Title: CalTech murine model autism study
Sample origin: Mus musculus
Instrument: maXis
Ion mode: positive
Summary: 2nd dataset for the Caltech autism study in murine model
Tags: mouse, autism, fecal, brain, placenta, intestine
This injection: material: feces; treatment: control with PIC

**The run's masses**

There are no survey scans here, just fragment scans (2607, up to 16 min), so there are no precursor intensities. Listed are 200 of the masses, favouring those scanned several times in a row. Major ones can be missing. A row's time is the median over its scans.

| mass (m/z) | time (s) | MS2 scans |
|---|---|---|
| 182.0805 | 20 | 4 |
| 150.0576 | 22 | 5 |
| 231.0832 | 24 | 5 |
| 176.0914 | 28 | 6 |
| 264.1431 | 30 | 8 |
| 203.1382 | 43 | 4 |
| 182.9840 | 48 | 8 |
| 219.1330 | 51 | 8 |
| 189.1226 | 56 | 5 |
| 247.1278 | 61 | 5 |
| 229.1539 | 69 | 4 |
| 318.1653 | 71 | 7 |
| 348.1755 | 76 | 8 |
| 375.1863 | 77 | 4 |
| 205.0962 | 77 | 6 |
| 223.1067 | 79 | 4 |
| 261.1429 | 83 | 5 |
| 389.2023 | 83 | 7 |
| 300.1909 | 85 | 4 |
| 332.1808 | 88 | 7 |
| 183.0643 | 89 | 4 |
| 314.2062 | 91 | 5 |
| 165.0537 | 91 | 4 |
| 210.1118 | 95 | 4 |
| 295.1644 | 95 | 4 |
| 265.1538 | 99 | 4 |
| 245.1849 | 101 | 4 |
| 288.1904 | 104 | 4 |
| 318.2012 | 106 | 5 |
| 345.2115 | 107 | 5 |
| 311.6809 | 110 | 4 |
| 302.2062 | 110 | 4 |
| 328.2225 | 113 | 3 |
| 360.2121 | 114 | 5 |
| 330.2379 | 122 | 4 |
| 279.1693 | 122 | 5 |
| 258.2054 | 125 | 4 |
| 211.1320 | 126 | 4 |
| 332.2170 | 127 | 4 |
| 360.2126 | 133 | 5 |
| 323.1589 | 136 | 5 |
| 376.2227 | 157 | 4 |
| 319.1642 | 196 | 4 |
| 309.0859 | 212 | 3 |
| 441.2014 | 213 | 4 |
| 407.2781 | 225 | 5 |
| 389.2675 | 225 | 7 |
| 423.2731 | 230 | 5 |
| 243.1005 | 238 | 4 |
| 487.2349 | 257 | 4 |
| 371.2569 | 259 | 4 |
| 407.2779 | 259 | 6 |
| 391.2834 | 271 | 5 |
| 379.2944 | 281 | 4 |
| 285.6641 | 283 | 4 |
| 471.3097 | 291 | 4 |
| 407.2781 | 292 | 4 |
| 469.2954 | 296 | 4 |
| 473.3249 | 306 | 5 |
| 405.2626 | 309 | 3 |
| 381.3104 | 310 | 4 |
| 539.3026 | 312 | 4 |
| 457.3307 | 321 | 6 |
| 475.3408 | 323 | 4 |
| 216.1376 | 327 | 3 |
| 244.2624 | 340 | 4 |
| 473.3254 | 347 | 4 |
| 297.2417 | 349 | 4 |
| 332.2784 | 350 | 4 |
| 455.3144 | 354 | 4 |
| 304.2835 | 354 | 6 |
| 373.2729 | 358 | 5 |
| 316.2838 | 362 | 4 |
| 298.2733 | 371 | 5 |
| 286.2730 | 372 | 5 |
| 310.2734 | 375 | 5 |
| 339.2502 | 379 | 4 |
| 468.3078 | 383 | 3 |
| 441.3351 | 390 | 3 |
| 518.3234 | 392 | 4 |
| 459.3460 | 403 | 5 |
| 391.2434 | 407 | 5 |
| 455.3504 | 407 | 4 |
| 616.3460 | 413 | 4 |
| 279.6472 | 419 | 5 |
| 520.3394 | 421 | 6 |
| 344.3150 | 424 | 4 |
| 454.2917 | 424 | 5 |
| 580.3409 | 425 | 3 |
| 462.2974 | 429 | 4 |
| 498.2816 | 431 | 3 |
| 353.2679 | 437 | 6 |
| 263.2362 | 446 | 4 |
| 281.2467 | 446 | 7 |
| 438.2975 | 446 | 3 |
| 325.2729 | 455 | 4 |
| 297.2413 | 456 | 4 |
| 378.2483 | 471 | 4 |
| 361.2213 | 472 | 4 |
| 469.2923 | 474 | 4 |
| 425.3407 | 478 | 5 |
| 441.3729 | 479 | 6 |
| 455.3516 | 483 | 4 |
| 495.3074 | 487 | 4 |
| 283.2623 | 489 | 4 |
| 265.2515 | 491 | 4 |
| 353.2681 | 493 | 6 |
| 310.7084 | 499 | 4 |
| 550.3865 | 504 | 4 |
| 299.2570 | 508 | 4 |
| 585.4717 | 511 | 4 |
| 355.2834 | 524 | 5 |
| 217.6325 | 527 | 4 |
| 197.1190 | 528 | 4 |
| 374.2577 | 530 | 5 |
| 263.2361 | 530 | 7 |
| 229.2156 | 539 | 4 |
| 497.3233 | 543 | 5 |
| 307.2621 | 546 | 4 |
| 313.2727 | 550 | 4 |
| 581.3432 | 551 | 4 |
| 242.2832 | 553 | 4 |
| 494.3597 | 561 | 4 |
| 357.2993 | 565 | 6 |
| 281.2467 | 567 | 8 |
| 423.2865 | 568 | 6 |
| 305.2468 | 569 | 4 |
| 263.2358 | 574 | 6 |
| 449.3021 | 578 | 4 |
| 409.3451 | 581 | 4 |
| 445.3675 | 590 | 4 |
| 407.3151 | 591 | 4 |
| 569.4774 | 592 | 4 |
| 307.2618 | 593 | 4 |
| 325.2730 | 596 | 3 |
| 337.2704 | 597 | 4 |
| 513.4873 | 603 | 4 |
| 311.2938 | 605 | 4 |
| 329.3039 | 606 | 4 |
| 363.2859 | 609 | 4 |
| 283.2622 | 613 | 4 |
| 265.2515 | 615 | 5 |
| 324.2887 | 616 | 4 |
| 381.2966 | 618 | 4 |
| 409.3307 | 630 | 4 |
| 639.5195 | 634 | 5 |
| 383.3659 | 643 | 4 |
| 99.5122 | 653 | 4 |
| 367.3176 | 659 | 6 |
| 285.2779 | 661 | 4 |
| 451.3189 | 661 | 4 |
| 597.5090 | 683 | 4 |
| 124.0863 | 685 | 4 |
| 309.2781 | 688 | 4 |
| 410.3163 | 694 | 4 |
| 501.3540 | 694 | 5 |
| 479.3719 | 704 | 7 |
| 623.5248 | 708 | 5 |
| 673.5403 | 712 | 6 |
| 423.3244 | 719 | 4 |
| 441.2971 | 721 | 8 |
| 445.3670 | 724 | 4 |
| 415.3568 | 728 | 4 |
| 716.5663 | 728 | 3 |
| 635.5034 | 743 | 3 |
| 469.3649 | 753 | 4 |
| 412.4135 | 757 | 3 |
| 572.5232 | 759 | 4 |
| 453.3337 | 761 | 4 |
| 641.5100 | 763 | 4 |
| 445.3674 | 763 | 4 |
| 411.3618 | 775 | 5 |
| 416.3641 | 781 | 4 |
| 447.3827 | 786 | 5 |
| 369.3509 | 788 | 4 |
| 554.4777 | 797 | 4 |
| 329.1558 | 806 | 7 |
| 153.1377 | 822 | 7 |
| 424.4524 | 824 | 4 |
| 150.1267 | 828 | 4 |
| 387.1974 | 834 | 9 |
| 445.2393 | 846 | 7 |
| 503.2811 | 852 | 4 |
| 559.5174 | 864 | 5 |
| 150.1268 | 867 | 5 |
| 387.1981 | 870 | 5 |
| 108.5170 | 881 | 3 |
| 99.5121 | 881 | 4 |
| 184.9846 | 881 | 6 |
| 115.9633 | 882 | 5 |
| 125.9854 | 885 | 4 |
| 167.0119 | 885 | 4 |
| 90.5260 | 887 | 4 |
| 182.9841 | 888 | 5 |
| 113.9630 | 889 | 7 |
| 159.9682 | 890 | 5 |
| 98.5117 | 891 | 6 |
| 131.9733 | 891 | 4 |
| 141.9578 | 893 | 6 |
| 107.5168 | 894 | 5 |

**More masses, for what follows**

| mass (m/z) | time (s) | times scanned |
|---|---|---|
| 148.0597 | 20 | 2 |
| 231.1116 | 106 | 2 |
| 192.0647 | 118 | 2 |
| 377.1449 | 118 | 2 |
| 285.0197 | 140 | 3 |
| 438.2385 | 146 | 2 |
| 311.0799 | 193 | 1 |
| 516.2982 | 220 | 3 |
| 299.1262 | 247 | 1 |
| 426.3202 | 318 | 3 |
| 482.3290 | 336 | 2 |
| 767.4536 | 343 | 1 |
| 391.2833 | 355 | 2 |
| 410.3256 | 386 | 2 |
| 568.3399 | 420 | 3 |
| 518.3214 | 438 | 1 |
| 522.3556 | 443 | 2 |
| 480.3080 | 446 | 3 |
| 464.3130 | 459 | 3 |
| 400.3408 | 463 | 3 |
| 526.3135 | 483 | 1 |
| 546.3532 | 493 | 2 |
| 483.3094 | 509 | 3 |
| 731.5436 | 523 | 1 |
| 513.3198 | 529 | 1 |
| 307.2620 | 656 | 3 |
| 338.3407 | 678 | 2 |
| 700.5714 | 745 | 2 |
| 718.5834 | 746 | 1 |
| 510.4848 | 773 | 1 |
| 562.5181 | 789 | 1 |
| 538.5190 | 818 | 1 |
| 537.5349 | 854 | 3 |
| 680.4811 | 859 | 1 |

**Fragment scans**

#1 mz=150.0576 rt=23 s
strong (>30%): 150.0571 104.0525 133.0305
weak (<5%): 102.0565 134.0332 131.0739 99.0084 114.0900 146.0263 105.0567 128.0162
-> Methionine, CSCCC(N)C(=O)O; C5H11NO2S, [M+H]+. No standard was run. Class: Carboxylic acids and derivatives.
Possible structures for C5H11NO2S [M+H]+ (probability): Methionine, CSCCC(N)C(=O)O 91%; something else 9%
Peak formulas, by exact mass: m/z 104.0525 C4H10NS+; m/z 133.0305 C5H9O2S+; m/z 150.0571 C5H12NO2S+ (precursor)

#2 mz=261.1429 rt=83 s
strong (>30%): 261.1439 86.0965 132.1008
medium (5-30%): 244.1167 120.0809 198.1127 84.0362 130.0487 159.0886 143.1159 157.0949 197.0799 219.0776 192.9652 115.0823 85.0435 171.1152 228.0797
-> Tentatively gamma-Glutamylleucine, CC(C)CC(NC(=O)CCC(N)C(=O)O)C(=O)O or a related isomer (C11H20N2O5, [M+H]+). Class: Carboxylic acids and derivatives.
Possible structures for C11H20N2O5 [M+H]+ (probability): gamma-Glutamylleucine, CC(C)CC(NC(=O)CCC(N)C(=O)O)C(=O)O 43%; gamma-Glu-Ile, CCC(C)C(NC(=O)CCC(N)C(=O)O)C(=O)O 27%; something else 30%
Peak formulas, by exact mass: m/z 86.0965 C5H12N+; m/z 120.0809 C8H10N+; m/z 130.0487 C5H8NO3+; m/z 132.1008 C6H14NO2+; m/z 197.0799 C10H13O4+; m/z 244.1167 C11H18NO5+; m/z 261.1439 C11H21N2O5+ (precursor)

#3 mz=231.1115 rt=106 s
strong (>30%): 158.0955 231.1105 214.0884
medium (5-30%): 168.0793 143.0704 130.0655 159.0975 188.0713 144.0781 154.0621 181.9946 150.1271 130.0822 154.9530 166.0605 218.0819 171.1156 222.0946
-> Tentatively Tetrahydroharman-3-carboxylic acid, CC1NC(C(=O)O)Cc2c1[nH]c1ccccc21 or a related isomer (C13H14N2O2, [M+H]+).

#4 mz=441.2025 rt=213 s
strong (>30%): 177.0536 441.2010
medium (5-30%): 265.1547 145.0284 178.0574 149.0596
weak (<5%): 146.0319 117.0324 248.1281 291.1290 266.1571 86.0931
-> Formula C24H28N2O6, ion [M+H]+. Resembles Diferuloyl putrescine (COc1cc(C=CC(=O)NCCCCNC(=O)C=Cc2ccc(O)c(OC)c2)ccc1O) but not peak for peak; possibly an isomer. Belongs to Phenols.
Peak formulas, by exact mass: m/z 117.0324 C8H5O+; m/z 145.0284 C9H5O2+; m/z 149.0596 C9H9O2+; m/z 177.0536 C10H9O3+; m/z 265.1547 C14H21N2O3+; m/z 441.2010 C24H29N2O6+ (precursor)

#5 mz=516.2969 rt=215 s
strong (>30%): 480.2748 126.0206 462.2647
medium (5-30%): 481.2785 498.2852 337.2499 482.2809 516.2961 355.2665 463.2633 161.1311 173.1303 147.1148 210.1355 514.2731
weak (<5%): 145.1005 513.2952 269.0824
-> C26H45NO7S, [M+H]+: taurohyocholic acid or an isomer (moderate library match). CC(CCC(=O)NCCS(=O)(=O)O)C1CCC2C3C(O)C(O)C4CC(O)CCC4(C)C3CCC12C. Compound class: Lipids and lipid-like molecules / Steroids and steroid derivatives.
Peak formulas, by exact mass: m/z 126.0206 C2H8NO3S+; m/z 337.2499 C24H33O+; m/z 355.2665 C21H39O2S+; m/z 462.2647 C26H40NO4S+; m/z 480.2748 C26H42NO5S+; m/z 498.2852 C26H44NO6S+; m/z 516.2961 C26H46NO7S+ (precursor)

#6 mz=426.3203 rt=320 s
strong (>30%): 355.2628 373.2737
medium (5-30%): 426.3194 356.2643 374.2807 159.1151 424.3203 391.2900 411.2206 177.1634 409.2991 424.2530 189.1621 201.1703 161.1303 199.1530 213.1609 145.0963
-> Likely cholic acid, CC(CCC(=O)O)C1CCC2C3C(O)CC4CC(O)CCC4(C)C3CC(O)C12C or a close isomer (C24H40O5, [M+NH4]+). Class: Steroids and steroid derivatives.
Peak formulas, by exact mass: m/z 159.1151 C12H15+; m/z 177.1634 C13H21+; m/z 189.1621 C14H21+; m/z 355.2628 C24H35O2+; m/z 373.2737 C24H37O3+; m/z 374.2807 C24H38O3+•; m/z 426.3194 C24H44NO5+ (precursor)

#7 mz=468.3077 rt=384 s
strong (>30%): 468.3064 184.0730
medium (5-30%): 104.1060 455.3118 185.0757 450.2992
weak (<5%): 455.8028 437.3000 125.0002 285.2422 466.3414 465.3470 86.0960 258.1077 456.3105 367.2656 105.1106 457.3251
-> Lipid: LPC 14:0 (C22H46NO7P, [M+H]+).
Peak formulas, by exact mass: m/z 86.0960 C5H12N+; m/z 104.1060 C5H14NO+; m/z 125.0002 C2H6O4P+; m/z 184.0730 C5H15NO4P+; m/z 258.1077 C8H21NO6P+; m/z 285.2422 C17H33O3+; m/z 468.3064 C22H47NO7P+ (precursor)

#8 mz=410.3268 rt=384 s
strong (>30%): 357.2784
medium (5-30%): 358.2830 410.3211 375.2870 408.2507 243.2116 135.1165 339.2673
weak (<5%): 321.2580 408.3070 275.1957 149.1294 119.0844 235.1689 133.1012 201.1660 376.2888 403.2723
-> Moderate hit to ChenoDeoxyCholic acid, CC(CCC(=O)O)C1CCC2C3C(O)CC4CC(O)CCC4(C)C3CCC12C; C24H40O4 as [M+NH4]+. The formula is firmer than the structure. The spectrum does not separate it from Deoxycholic acid (CC(CCC(=O)O)C1CCC2C3CCC4CC(O)CCC4(C)C3CC(O)C12C). Compound class: Lipids and lipid-like molecules / Steroids and steroid derivatives.
Peak formulas, by exact mass: m/z 119.0844 C9H11+; m/z 133.1012 C10H13+; m/z 135.1165 C10H15+; m/z 339.2673 C24H35O+; m/z 357.2784 C24H37O2+; m/z 375.2870 C24H39O3+; m/z 410.3211 C24H44NO4+ (precursor)

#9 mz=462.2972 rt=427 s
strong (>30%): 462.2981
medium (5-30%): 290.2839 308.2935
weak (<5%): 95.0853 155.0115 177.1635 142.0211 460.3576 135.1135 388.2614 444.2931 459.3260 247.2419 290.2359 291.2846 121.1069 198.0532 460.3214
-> Probably LPE O-18:3, C23H44NO6P, as [M+H]+. This scan alone may not settle the call.
Peak formulas, by exact mass: m/z 95.0853 C7H11+; m/z 177.1635 C13H21+; m/z 247.2419 C18H31+; m/z 290.2839 C20H36N+; m/z 308.2935 C20H38NO+; m/z 462.2981 C23H45NO6P+ (precursor)

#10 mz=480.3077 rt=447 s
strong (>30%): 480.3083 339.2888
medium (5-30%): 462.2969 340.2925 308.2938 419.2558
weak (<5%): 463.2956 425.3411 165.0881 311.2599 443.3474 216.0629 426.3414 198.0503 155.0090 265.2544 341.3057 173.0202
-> LPE 18:1, C23H46NO7P, [M+H]+; lysophosphatidylethanolamine by its class-specific fragments.
Peak formulas, by exact mass: m/z 308.2938 C20H38NO+; m/z 339.2888 C21H39O3+; m/z 462.2969 C23H45NO6P+; m/z 480.3083 C23H47NO7P+ (precursor)

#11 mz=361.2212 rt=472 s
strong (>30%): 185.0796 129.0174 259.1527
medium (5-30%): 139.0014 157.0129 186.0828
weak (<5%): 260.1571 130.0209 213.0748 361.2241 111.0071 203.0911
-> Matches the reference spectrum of Tributyl citrate. Formula C18H32O7, ion [M+H]+, structure O(CCCC)C(=O)CC(O)(CC(=O)OCCCC)C(=O)OCCCC. Class: Carboxylic acids and derivatives.
Peak formulas, by exact mass: m/z 111.0071 C5H3O3+; m/z 129.0174 C5H5O4+; m/z 157.0129 C6H5O5+; m/z 185.0796 C9H13O4+; m/z 259.1527 C13H23O5+; m/z 361.2241 C18H33O7+ (precursor)

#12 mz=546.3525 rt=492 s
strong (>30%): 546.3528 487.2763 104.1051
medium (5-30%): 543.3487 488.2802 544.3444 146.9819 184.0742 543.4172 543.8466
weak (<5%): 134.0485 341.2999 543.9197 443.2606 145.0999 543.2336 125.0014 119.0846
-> Probably LPC 18:0, C26H54NO7P, as [M+Na]+.

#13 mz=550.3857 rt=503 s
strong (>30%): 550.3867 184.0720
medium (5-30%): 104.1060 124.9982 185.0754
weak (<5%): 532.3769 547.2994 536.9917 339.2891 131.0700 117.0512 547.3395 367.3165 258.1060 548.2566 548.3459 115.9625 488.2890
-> Lipid: LPC 20:1 (C28H56NO7P, [M+H]+). The chain is known only by its carbons and double bonds.
Peak formulas, by exact mass: m/z 104.1060 C5H14NO+; m/z 184.0720 C5H15NO4P+; m/z 550.3867 C28H57NO7P+ (precursor)

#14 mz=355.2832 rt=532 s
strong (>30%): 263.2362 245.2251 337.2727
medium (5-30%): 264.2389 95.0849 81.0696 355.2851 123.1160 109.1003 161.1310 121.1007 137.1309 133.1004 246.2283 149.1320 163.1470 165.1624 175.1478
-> C21H38O4, seen as [M+H]+: MG 18:2. Double-bond position and branching are not determined. Compound class: monoacylglycerol.
Peak formulas, by exact mass: m/z 81.0696 C6H9+; m/z 95.0849 C7H11+; m/z 109.1003 C8H13+; m/z 121.1007 C9H13+; m/z 123.1160 C9H15+; m/z 133.1004 C10H13+; m/z 137.1309 C10H17+; m/z 149.1320 C11H17+; m/z 161.1310 C12H17+; m/z 163.1470 C12H19+; m/z 165.1624 C12H21+; m/z 175.1478 C13H19+; m/z 245.2251 C18H29+; m/z 263.2362 C18H31O+; m/z 337.2727 C21H37O3+; m/z 355.2851 C21H39O4+ (precursor)

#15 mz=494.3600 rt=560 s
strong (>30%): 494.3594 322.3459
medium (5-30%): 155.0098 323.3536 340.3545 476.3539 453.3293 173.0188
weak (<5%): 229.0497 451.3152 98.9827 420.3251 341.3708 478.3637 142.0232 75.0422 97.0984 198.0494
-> Lipid LPE O-20:1 (C25H52NO6P, [M+H]+); chains and positions are not fixed.
Peak formulas, by exact mass: m/z 98.9827 H4O4P+; m/z 155.0098 C3H8O5P+; m/z 322.3459 C22H44N+; m/z 340.3545 C22H46NO+; m/z 451.3152 C23H48O6P+; m/z 494.3594 C25H53NO6P+ (precursor)

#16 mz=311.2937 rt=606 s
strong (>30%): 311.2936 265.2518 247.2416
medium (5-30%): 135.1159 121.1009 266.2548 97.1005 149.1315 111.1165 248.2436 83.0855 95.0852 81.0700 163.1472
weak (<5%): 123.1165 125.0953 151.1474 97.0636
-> Lipid FA 18:1 ethyl ester (C20H38O2, [M+H]+), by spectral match. Class: fatty acid ester.
Peak formulas, by exact mass: m/z 81.0700 C6H9+; m/z 83.0855 C6H11+; m/z 95.0852 C7H11+; m/z 97.0636 C6H9O+; m/z 97.1005 C7H13+; m/z 111.1165 C8H15+; m/z 121.1009 C9H13+; m/z 123.1165 C9H15+; m/z 125.0953 C8H13O+; m/z 135.1159 C10H15+; m/z 149.1315 C11H17+; m/z 151.1474 C11H19+; m/z 163.1472 C12H19+; m/z 247.2416 C18H31+; m/z 265.2518 C18H33O+; m/z 311.2936 C20H39O2+ (precursor)

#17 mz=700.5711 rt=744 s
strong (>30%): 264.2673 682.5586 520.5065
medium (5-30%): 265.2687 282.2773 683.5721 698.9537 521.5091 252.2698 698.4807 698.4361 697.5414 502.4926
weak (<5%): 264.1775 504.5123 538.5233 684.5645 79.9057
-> The fragments point to hexosylceramide: HexCer 18:1;O2/16:0, C40H77NO8, [M+H]+. Double-bond positions are not determined.
Peak formulas, by exact mass: m/z 264.2673 C18H34N+; m/z 282.2773 C18H36NO+; m/z 504.5123 C34H66NO+; m/z 520.5065 C34H66NO2+; m/z 682.5586 C40H76NO7+

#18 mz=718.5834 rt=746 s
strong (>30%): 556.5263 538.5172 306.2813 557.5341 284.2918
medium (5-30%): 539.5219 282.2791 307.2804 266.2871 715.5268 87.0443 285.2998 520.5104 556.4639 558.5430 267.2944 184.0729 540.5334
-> Tentatively the lipid HexCer 34:0;O3 (C40H79NO9, [M+H]+).
Peak formulas, by exact mass: m/z 87.0443 C4H7O2+; m/z 282.2791 C18H36NO+; m/z 538.5172 C34H68NO3+; m/z 540.5334 C34H70NO3+; m/z 556.5263 C34H70NO4+; m/z 558.5430 C34H72NO4+

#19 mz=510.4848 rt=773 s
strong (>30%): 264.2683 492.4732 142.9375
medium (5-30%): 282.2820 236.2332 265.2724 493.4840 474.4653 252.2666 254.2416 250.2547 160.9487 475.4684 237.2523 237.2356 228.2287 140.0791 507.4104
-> Tentatively the lipid Cer 32:1;O2 (C32H63NO3, [M+H]+). This scan alone may not settle the call.
Peak formulas, by exact mass: m/z 252.2666 C17H34N+; m/z 264.2683 C18H34N+; m/z 474.4653 C32H60NO+; m/z 492.4732 C32H62NO2+

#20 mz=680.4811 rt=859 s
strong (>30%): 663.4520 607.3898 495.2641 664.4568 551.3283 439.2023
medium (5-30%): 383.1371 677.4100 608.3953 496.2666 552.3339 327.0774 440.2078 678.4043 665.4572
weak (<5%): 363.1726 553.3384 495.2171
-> Likely Tris(2,4-di-tert-butylphenyl)phosphate, CC(C)(C)c1ccc(OP(=O)(Oc2ccc(C(C)(C)C)cc2C(C)(C)C)Oc2ccc(C(C)(C)C)cc2C(C)(C)C)c(C(C)(C)C)c1 or a close isomer (C42H63O4P, [M+NH4]+). Class: Organic phosphoric acids and derivatives.
Possible structures for C42H63O4P [M+NH4]+ (probability): Tris(2,4-di-tert-butylphenyl)phosphate, CC(C)(C)c1ccc(OP(=O)(Oc2ccc(C(C)(C)C)cc2C(C)(C)C)Oc2ccc(C(C)(C)C)cc2C(C)(C)C)c(C(C)(C)C)c1 39%; something else 61%
Peak formulas, by exact mass: m/z 383.1371 C22H24O4P+; m/z 439.2023 C26H32O4P+; m/z 495.2641 C30H40O4P+; m/z 551.3283 C34H48O4P+; m/z 607.3898 C38H56O4P+; m/z 663.4520 C42H64O4P+

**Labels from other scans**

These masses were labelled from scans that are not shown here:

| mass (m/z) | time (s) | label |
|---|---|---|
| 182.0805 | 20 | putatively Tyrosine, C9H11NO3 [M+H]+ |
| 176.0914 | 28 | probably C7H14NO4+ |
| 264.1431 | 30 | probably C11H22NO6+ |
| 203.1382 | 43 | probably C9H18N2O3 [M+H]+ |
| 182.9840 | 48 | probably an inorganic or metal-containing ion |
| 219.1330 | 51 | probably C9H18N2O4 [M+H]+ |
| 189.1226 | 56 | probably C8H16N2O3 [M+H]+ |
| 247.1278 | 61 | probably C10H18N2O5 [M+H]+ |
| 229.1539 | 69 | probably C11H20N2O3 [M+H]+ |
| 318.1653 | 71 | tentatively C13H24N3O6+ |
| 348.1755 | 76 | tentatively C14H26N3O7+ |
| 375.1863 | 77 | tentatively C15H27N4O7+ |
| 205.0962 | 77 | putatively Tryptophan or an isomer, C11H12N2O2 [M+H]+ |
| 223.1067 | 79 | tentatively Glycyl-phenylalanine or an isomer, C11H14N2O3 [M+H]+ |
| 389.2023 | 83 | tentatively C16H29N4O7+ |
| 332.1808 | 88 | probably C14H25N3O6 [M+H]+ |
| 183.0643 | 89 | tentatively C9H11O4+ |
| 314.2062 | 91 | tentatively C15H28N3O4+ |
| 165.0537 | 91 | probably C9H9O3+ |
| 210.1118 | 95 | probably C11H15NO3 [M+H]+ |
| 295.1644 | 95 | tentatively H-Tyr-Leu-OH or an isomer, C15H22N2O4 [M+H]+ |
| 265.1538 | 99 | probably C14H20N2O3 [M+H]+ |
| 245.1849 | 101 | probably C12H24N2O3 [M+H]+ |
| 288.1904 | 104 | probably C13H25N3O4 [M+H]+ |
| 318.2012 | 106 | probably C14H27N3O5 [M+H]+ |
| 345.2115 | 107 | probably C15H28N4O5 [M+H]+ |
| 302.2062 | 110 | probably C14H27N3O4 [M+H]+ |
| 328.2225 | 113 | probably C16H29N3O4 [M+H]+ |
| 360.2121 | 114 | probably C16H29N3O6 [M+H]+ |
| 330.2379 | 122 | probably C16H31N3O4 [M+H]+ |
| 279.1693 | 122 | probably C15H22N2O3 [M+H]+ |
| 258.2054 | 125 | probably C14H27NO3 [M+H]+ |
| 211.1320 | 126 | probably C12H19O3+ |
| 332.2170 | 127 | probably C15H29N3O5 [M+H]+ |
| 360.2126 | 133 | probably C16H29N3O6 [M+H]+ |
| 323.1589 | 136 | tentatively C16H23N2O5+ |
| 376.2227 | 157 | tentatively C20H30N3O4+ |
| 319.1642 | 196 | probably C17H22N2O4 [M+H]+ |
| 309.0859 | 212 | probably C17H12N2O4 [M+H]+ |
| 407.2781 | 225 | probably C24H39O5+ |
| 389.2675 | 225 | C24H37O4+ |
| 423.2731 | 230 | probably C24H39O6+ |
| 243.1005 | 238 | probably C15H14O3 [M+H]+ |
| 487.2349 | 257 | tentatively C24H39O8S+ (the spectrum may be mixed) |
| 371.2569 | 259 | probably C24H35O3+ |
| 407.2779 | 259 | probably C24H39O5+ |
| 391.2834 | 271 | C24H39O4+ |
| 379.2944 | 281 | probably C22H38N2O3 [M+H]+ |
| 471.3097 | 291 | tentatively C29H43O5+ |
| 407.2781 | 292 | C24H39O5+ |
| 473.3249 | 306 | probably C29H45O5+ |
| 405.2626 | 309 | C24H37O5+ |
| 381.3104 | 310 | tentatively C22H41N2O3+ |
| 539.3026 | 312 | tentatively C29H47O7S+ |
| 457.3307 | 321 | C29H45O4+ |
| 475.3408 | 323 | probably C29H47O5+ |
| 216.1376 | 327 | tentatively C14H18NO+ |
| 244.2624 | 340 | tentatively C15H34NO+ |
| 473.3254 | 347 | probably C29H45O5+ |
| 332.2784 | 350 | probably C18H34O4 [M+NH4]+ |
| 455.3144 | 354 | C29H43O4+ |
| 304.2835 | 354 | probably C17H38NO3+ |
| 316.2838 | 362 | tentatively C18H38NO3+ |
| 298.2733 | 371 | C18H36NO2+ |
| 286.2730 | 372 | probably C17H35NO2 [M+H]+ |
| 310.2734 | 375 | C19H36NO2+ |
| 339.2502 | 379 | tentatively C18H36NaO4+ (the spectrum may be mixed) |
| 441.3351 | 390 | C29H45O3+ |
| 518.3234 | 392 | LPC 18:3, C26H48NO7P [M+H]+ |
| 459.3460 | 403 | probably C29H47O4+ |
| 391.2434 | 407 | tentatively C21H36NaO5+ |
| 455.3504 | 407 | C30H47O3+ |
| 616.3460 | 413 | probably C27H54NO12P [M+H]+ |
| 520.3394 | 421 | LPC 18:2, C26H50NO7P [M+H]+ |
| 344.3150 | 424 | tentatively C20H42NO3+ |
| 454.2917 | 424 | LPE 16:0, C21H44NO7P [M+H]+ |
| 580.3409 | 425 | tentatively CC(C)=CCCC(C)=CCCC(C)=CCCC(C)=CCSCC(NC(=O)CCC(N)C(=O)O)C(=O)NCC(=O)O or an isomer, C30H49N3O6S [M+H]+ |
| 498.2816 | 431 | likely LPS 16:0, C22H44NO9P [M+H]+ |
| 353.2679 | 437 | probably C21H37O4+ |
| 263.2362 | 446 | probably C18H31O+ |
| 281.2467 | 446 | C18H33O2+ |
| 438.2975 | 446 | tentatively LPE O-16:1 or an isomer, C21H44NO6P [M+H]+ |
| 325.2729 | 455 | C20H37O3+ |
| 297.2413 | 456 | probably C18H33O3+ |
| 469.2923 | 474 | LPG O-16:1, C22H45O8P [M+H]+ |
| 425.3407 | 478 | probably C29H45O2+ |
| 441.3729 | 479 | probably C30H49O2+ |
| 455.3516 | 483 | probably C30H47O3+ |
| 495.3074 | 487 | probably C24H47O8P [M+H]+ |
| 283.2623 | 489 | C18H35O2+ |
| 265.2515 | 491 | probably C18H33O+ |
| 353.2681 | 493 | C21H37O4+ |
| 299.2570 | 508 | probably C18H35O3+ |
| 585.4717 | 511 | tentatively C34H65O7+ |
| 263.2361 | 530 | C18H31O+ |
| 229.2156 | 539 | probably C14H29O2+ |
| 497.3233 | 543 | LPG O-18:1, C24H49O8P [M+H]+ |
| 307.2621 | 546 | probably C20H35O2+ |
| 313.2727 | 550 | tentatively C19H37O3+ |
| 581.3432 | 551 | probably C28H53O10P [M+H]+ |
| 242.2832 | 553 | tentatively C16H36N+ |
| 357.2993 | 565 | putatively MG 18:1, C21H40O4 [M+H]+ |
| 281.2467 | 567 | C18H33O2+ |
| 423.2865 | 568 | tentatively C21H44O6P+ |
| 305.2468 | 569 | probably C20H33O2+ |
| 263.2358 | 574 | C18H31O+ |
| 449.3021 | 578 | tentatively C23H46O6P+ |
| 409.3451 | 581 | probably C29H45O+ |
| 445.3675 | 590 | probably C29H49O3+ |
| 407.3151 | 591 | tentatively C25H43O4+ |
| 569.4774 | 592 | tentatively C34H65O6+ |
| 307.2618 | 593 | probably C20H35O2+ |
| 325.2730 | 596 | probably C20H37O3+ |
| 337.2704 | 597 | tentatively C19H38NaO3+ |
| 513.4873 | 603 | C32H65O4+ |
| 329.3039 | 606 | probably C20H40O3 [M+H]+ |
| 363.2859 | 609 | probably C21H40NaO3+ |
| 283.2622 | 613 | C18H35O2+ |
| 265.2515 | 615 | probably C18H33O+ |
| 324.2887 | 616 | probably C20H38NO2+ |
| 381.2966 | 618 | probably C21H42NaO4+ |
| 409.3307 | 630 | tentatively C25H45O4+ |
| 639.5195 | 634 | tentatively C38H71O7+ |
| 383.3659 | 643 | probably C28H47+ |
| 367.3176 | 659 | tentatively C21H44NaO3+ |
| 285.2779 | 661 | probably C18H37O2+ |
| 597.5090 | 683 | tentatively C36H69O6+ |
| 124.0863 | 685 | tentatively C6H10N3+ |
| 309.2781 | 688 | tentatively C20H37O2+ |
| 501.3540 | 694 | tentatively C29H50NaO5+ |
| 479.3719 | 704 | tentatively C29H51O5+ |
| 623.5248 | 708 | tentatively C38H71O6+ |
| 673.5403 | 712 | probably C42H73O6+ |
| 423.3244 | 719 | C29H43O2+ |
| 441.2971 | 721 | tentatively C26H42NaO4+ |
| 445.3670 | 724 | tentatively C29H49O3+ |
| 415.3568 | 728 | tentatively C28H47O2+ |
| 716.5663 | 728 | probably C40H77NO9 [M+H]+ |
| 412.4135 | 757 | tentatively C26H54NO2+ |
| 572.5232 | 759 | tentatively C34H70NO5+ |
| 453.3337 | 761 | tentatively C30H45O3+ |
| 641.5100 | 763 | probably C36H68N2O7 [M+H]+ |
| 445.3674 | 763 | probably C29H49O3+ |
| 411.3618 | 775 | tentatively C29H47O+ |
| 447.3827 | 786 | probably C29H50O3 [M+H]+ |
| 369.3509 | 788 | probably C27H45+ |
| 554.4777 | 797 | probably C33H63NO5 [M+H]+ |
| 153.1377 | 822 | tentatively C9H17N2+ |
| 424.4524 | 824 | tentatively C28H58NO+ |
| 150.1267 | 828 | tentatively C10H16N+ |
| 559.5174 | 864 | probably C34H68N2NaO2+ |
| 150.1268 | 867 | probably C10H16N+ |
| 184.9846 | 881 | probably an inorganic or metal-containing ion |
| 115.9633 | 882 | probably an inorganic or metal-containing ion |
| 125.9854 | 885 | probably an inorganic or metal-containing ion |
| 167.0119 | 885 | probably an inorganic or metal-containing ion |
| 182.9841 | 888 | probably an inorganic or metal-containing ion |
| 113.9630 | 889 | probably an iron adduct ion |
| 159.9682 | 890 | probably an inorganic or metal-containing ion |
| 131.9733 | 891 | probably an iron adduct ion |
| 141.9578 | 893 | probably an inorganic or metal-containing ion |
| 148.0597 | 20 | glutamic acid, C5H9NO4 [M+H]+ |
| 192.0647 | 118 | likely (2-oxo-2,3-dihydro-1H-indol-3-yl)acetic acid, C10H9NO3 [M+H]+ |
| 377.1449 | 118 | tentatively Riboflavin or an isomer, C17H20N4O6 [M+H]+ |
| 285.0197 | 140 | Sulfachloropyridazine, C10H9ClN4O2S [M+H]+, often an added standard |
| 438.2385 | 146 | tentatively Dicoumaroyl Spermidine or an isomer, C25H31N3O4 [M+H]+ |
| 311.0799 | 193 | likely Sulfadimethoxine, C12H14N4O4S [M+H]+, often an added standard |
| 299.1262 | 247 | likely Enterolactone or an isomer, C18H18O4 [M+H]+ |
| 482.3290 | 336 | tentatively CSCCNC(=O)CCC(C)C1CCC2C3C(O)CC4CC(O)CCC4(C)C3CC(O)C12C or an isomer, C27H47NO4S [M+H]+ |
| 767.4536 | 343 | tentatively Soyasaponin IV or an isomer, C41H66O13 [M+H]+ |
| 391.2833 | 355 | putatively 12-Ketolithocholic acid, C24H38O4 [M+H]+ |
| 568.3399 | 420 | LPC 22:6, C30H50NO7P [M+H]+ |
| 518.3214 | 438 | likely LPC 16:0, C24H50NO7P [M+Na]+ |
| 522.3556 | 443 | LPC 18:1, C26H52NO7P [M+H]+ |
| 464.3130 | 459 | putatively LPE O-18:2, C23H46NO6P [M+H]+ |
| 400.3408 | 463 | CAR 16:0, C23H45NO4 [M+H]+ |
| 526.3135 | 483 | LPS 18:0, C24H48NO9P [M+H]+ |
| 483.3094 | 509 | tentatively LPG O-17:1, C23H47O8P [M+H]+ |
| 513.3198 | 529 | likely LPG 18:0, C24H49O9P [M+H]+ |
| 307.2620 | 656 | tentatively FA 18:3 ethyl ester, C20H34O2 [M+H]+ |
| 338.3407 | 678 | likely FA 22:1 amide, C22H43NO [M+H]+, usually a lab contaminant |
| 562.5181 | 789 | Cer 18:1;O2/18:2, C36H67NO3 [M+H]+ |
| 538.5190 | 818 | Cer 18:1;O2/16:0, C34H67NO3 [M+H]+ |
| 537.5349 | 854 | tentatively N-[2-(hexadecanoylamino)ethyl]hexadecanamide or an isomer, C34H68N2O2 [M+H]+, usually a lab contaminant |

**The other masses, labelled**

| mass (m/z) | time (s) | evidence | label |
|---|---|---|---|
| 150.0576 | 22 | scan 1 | Methionine, C5H11NO2S [M+H]+ |
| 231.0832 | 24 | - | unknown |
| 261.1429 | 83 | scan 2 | tentatively gamma-Glutamylleucine or an isomer, C11H20N2O5 [M+H]+ |
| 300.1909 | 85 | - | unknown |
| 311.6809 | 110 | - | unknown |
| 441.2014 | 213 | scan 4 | tentatively Diferuloyl putrescine or an isomer, C24H28N2O6 [M+H]+ |
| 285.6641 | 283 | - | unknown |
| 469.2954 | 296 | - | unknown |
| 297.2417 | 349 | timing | probably [M+H-H2O]+ of the molecule that gives 332.2784 (C18H34O4) |
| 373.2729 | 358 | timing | probably [M+H-H2O]+ of the molecule that gives 391.2833 (putatively 12-Ketolithocholic acid) |
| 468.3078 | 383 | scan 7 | LPC 14:0, C22H46NO7P [M+H]+ |
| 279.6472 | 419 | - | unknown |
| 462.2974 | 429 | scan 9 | likely LPE O-18:3, C23H44NO6P [M+H]+ |
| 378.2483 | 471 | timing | probably [M+NH4]+ of the molecule that gives 361.2213 (putatively Tributyl citrate), usually a lab contaminant |
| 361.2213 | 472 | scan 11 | putatively Tributyl citrate, C18H32O7 [M+H]+, usually a lab contaminant |
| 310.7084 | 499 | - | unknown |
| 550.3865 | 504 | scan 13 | LPC 20:1, C28H56NO7P [M+H]+ |
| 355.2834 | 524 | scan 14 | putatively MG 18:2, C21H38O4 [M+H]+ |
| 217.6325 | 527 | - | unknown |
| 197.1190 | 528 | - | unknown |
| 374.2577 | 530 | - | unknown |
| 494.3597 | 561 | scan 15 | LPE O-20:1, C25H52NO6P [M+H]+ |
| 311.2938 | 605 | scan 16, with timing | putatively FA 18:1 ethyl ester, C20H38O2 [M+H]+, though it may just be [M+H-H2O]+ of the molecule that gives 329.3039 (C20H40O3) |
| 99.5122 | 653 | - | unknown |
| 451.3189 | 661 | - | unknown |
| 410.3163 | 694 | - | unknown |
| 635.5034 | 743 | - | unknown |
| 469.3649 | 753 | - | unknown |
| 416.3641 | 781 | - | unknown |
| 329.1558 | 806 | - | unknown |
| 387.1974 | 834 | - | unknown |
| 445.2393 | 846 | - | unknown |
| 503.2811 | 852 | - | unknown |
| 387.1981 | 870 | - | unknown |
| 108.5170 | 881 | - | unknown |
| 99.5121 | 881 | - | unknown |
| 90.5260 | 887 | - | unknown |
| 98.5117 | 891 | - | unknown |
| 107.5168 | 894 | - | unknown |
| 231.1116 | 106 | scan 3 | tentatively Tetrahydroharman-3-carboxylic acid or an isomer, C13H14N2O2 [M+H]+ |
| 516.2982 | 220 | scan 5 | tentatively taurohyocholic acid or an isomer, C26H45NO7S [M+H]+ |
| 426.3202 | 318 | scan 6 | likely cholic acid or an isomer, C24H40O5 [M+NH4]+ |
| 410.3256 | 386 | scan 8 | tentatively ChenoDeoxyCholic acid or an isomer, C24H40O4 [M+NH4]+ |
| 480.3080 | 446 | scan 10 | LPE 18:1, C23H46NO7P [M+H]+ |
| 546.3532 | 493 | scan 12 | likely LPC 18:0, C26H54NO7P [M+Na]+ |
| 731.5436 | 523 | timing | probably [2M+Na]+ of the molecule that gives 355.2834 (putatively MG 18:2) |
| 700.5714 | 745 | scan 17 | HexCer 18:1;O2/16:0, C40H77NO8 [M+H]+ |
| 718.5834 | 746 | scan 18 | tentatively HexCer 34:0;O3, C40H79NO9 [M+H]+ |
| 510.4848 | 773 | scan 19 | tentatively Cer 32:1;O2, C32H63NO3 [M+H]+ |
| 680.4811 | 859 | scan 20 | likely Tris(2,4-di-tert-butylphenyl)phosphate or an isomer, C42H63O4P [M+NH4]+, usually a lab contaminant |

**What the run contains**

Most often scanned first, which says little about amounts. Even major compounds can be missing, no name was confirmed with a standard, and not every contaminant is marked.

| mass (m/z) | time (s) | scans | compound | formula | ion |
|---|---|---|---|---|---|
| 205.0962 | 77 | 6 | putatively Tryptophan or an isomer | C11H12N2O2 | [M+H]+ |
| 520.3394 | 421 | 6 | LPC 18:2 | C26H50NO7P | [M+H]+ |
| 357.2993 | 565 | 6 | putatively MG 18:1 | C21H40O4 | [M+H]+ |
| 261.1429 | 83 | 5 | tentatively gamma-Glutamylleucine or an isomer | C11H20N2O5 | [M+H]+ |
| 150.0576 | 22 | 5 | Methionine | C5H11NO2S | [M+H]+ |
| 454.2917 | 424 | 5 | LPE 16:0 | C21H44NO7P | [M+H]+ |
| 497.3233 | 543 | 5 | LPG O-18:1 | C24H49O8P | [M+H]+ |
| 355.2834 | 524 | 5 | putatively MG 18:2 | C21H38O4 | [M+H]+ |
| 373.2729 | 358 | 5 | putatively 12-Ketolithocholic acid | C24H38O4 | probably [M+H-H2O]+ |
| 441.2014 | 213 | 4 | tentatively Diferuloyl putrescine or an isomer | C24H28N2O6 | [M+H]+ |
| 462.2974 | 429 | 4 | likely LPE O-18:3 | C23H44NO6P | [M+H]+ |
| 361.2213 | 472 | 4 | putatively Tributyl citrate, usually a lab contaminant | C18H32O7 | [M+H]+ |
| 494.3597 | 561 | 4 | LPE O-20:1 | C25H52NO6P | [M+H]+ |
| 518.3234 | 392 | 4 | LPC 18:3 | C26H48NO7P | [M+H]+ |
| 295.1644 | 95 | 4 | tentatively H-Tyr-Leu-OH or an isomer | C15H22N2O4 | [M+H]+ |
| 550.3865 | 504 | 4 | LPC 20:1 | C28H56NO7P | [M+H]+ |
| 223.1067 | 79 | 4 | tentatively Glycyl-phenylalanine or an isomer | C11H14N2O3 | [M+H]+ |
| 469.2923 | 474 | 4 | LPG O-16:1 | C22H45O8P | [M+H]+ |
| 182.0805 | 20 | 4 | putatively Tyrosine | C9H11NO3 | [M+H]+ |
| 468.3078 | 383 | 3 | LPC 14:0 | C22H46NO7P | [M+H]+ |
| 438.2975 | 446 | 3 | tentatively LPE O-16:1 or an isomer | C21H44NO6P | [M+H]+ |
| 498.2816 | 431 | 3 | likely LPS 16:0 | C22H44NO9P | [M+H]+ |
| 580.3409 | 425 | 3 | tentatively CC(C)=CCCC(C)=CCCC(C)=CCCC(C)=CCSCC(NC(=O)CCC(N)C(=O)O)C(=O)NCC(=O)O or an isomer | C30H49N3O6S | [M+H]+ |
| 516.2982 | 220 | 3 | tentatively taurohyocholic acid or an isomer | C26H45NO7S | [M+H]+ |
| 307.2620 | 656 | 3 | tentatively FA 18:3 ethyl ester | C20H34O2 | [M+H]+ |
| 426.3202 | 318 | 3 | likely cholic acid or an isomer | C24H40O5 | [M+NH4]+ |
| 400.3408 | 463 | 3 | CAR 16:0 | C23H45NO4 | [M+H]+ |
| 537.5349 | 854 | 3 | tentatively N-[2-(hexadecanoylamino)ethyl]hexadecanamide or an isomer, usually a lab contaminant | C34H68N2O2 | [M+H]+ |
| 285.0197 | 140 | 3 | Sulfachloropyridazine, often an added standard | C10H9ClN4O2S | [M+H]+ |
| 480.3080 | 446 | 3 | LPE 18:1 | C23H46NO7P | [M+H]+ |
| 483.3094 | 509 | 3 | tentatively LPG O-17:1 | C23H47O8P | [M+H]+ |
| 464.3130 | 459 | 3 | putatively LPE O-18:2 | C23H46NO6P | [M+H]+ |
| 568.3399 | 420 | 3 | LPC 22:6 | C30H50NO7P | [M+H]+ |
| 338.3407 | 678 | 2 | likely FA 22:1 amide, usually a lab contaminant | C22H43NO | [M+H]+ |
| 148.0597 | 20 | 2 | glutamic acid | C5H9NO4 | [M+H]+ |
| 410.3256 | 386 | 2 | tentatively ChenoDeoxyCholic acid or an isomer | C24H40O4 | [M+NH4]+ |
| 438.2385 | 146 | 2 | tentatively Dicoumaroyl Spermidine or an isomer | C25H31N3O4 | [M+H]+ |
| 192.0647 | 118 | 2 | likely (2-oxo-2,3-dihydro-1H-indol-3-yl)acetic acid | C10H9NO3 | [M+H]+ |
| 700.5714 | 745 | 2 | HexCer 18:1;O2/16:0 | C40H77NO8 | [M+H]+ |
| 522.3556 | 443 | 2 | LPC 18:1 | C26H52NO7P | [M+H]+ |
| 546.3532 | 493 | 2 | likely LPC 18:0 | C26H54NO7P | [M+Na]+ |
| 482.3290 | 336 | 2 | tentatively CSCCNC(=O)CCC(C)C1CCC2C3C(O)CC4CC(O)CCC4(C)C3CC(O)C12C or an isomer | C27H47NO4S | [M+H]+ |
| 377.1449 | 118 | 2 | tentatively Riboflavin or an isomer | C17H20N4O6 | [M+H]+ |
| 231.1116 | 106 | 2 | tentatively Tetrahydroharman-3-carboxylic acid or an isomer | C13H14N2O2 | [M+H]+ |
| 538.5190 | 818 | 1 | Cer 18:1;O2/16:0 | C34H67NO3 | [M+H]+ |
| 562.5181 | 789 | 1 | Cer 18:1;O2/18:2 | C36H67NO3 | [M+H]+ |
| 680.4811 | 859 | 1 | likely Tris(2,4-di-tert-butylphenyl)phosphate or an isomer, usually a lab contaminant | C42H63O4P | [M+NH4]+ |
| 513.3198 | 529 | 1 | likely LPG 18:0 | C24H49O9P | [M+H]+ |
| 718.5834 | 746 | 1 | tentatively HexCer 34:0;O3 | C40H79NO9 | [M+H]+ |
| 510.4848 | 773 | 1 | tentatively Cer 32:1;O2 | C32H63NO3 | [M+H]+ |
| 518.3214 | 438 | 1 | likely LPC 16:0 | C24H50NO7P | [M+Na]+ |
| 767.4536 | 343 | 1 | tentatively Soyasaponin IV or an isomer | C41H66O13 | [M+H]+ |
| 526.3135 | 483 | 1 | LPS 18:0 | C24H48NO9P | [M+H]+ |
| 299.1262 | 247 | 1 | likely Enterolactone or an isomer | C18H18O4 | [M+H]+ |
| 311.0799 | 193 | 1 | likely Sulfadimethoxine, often an added standard | C12H14N4O4S | [M+H]+ |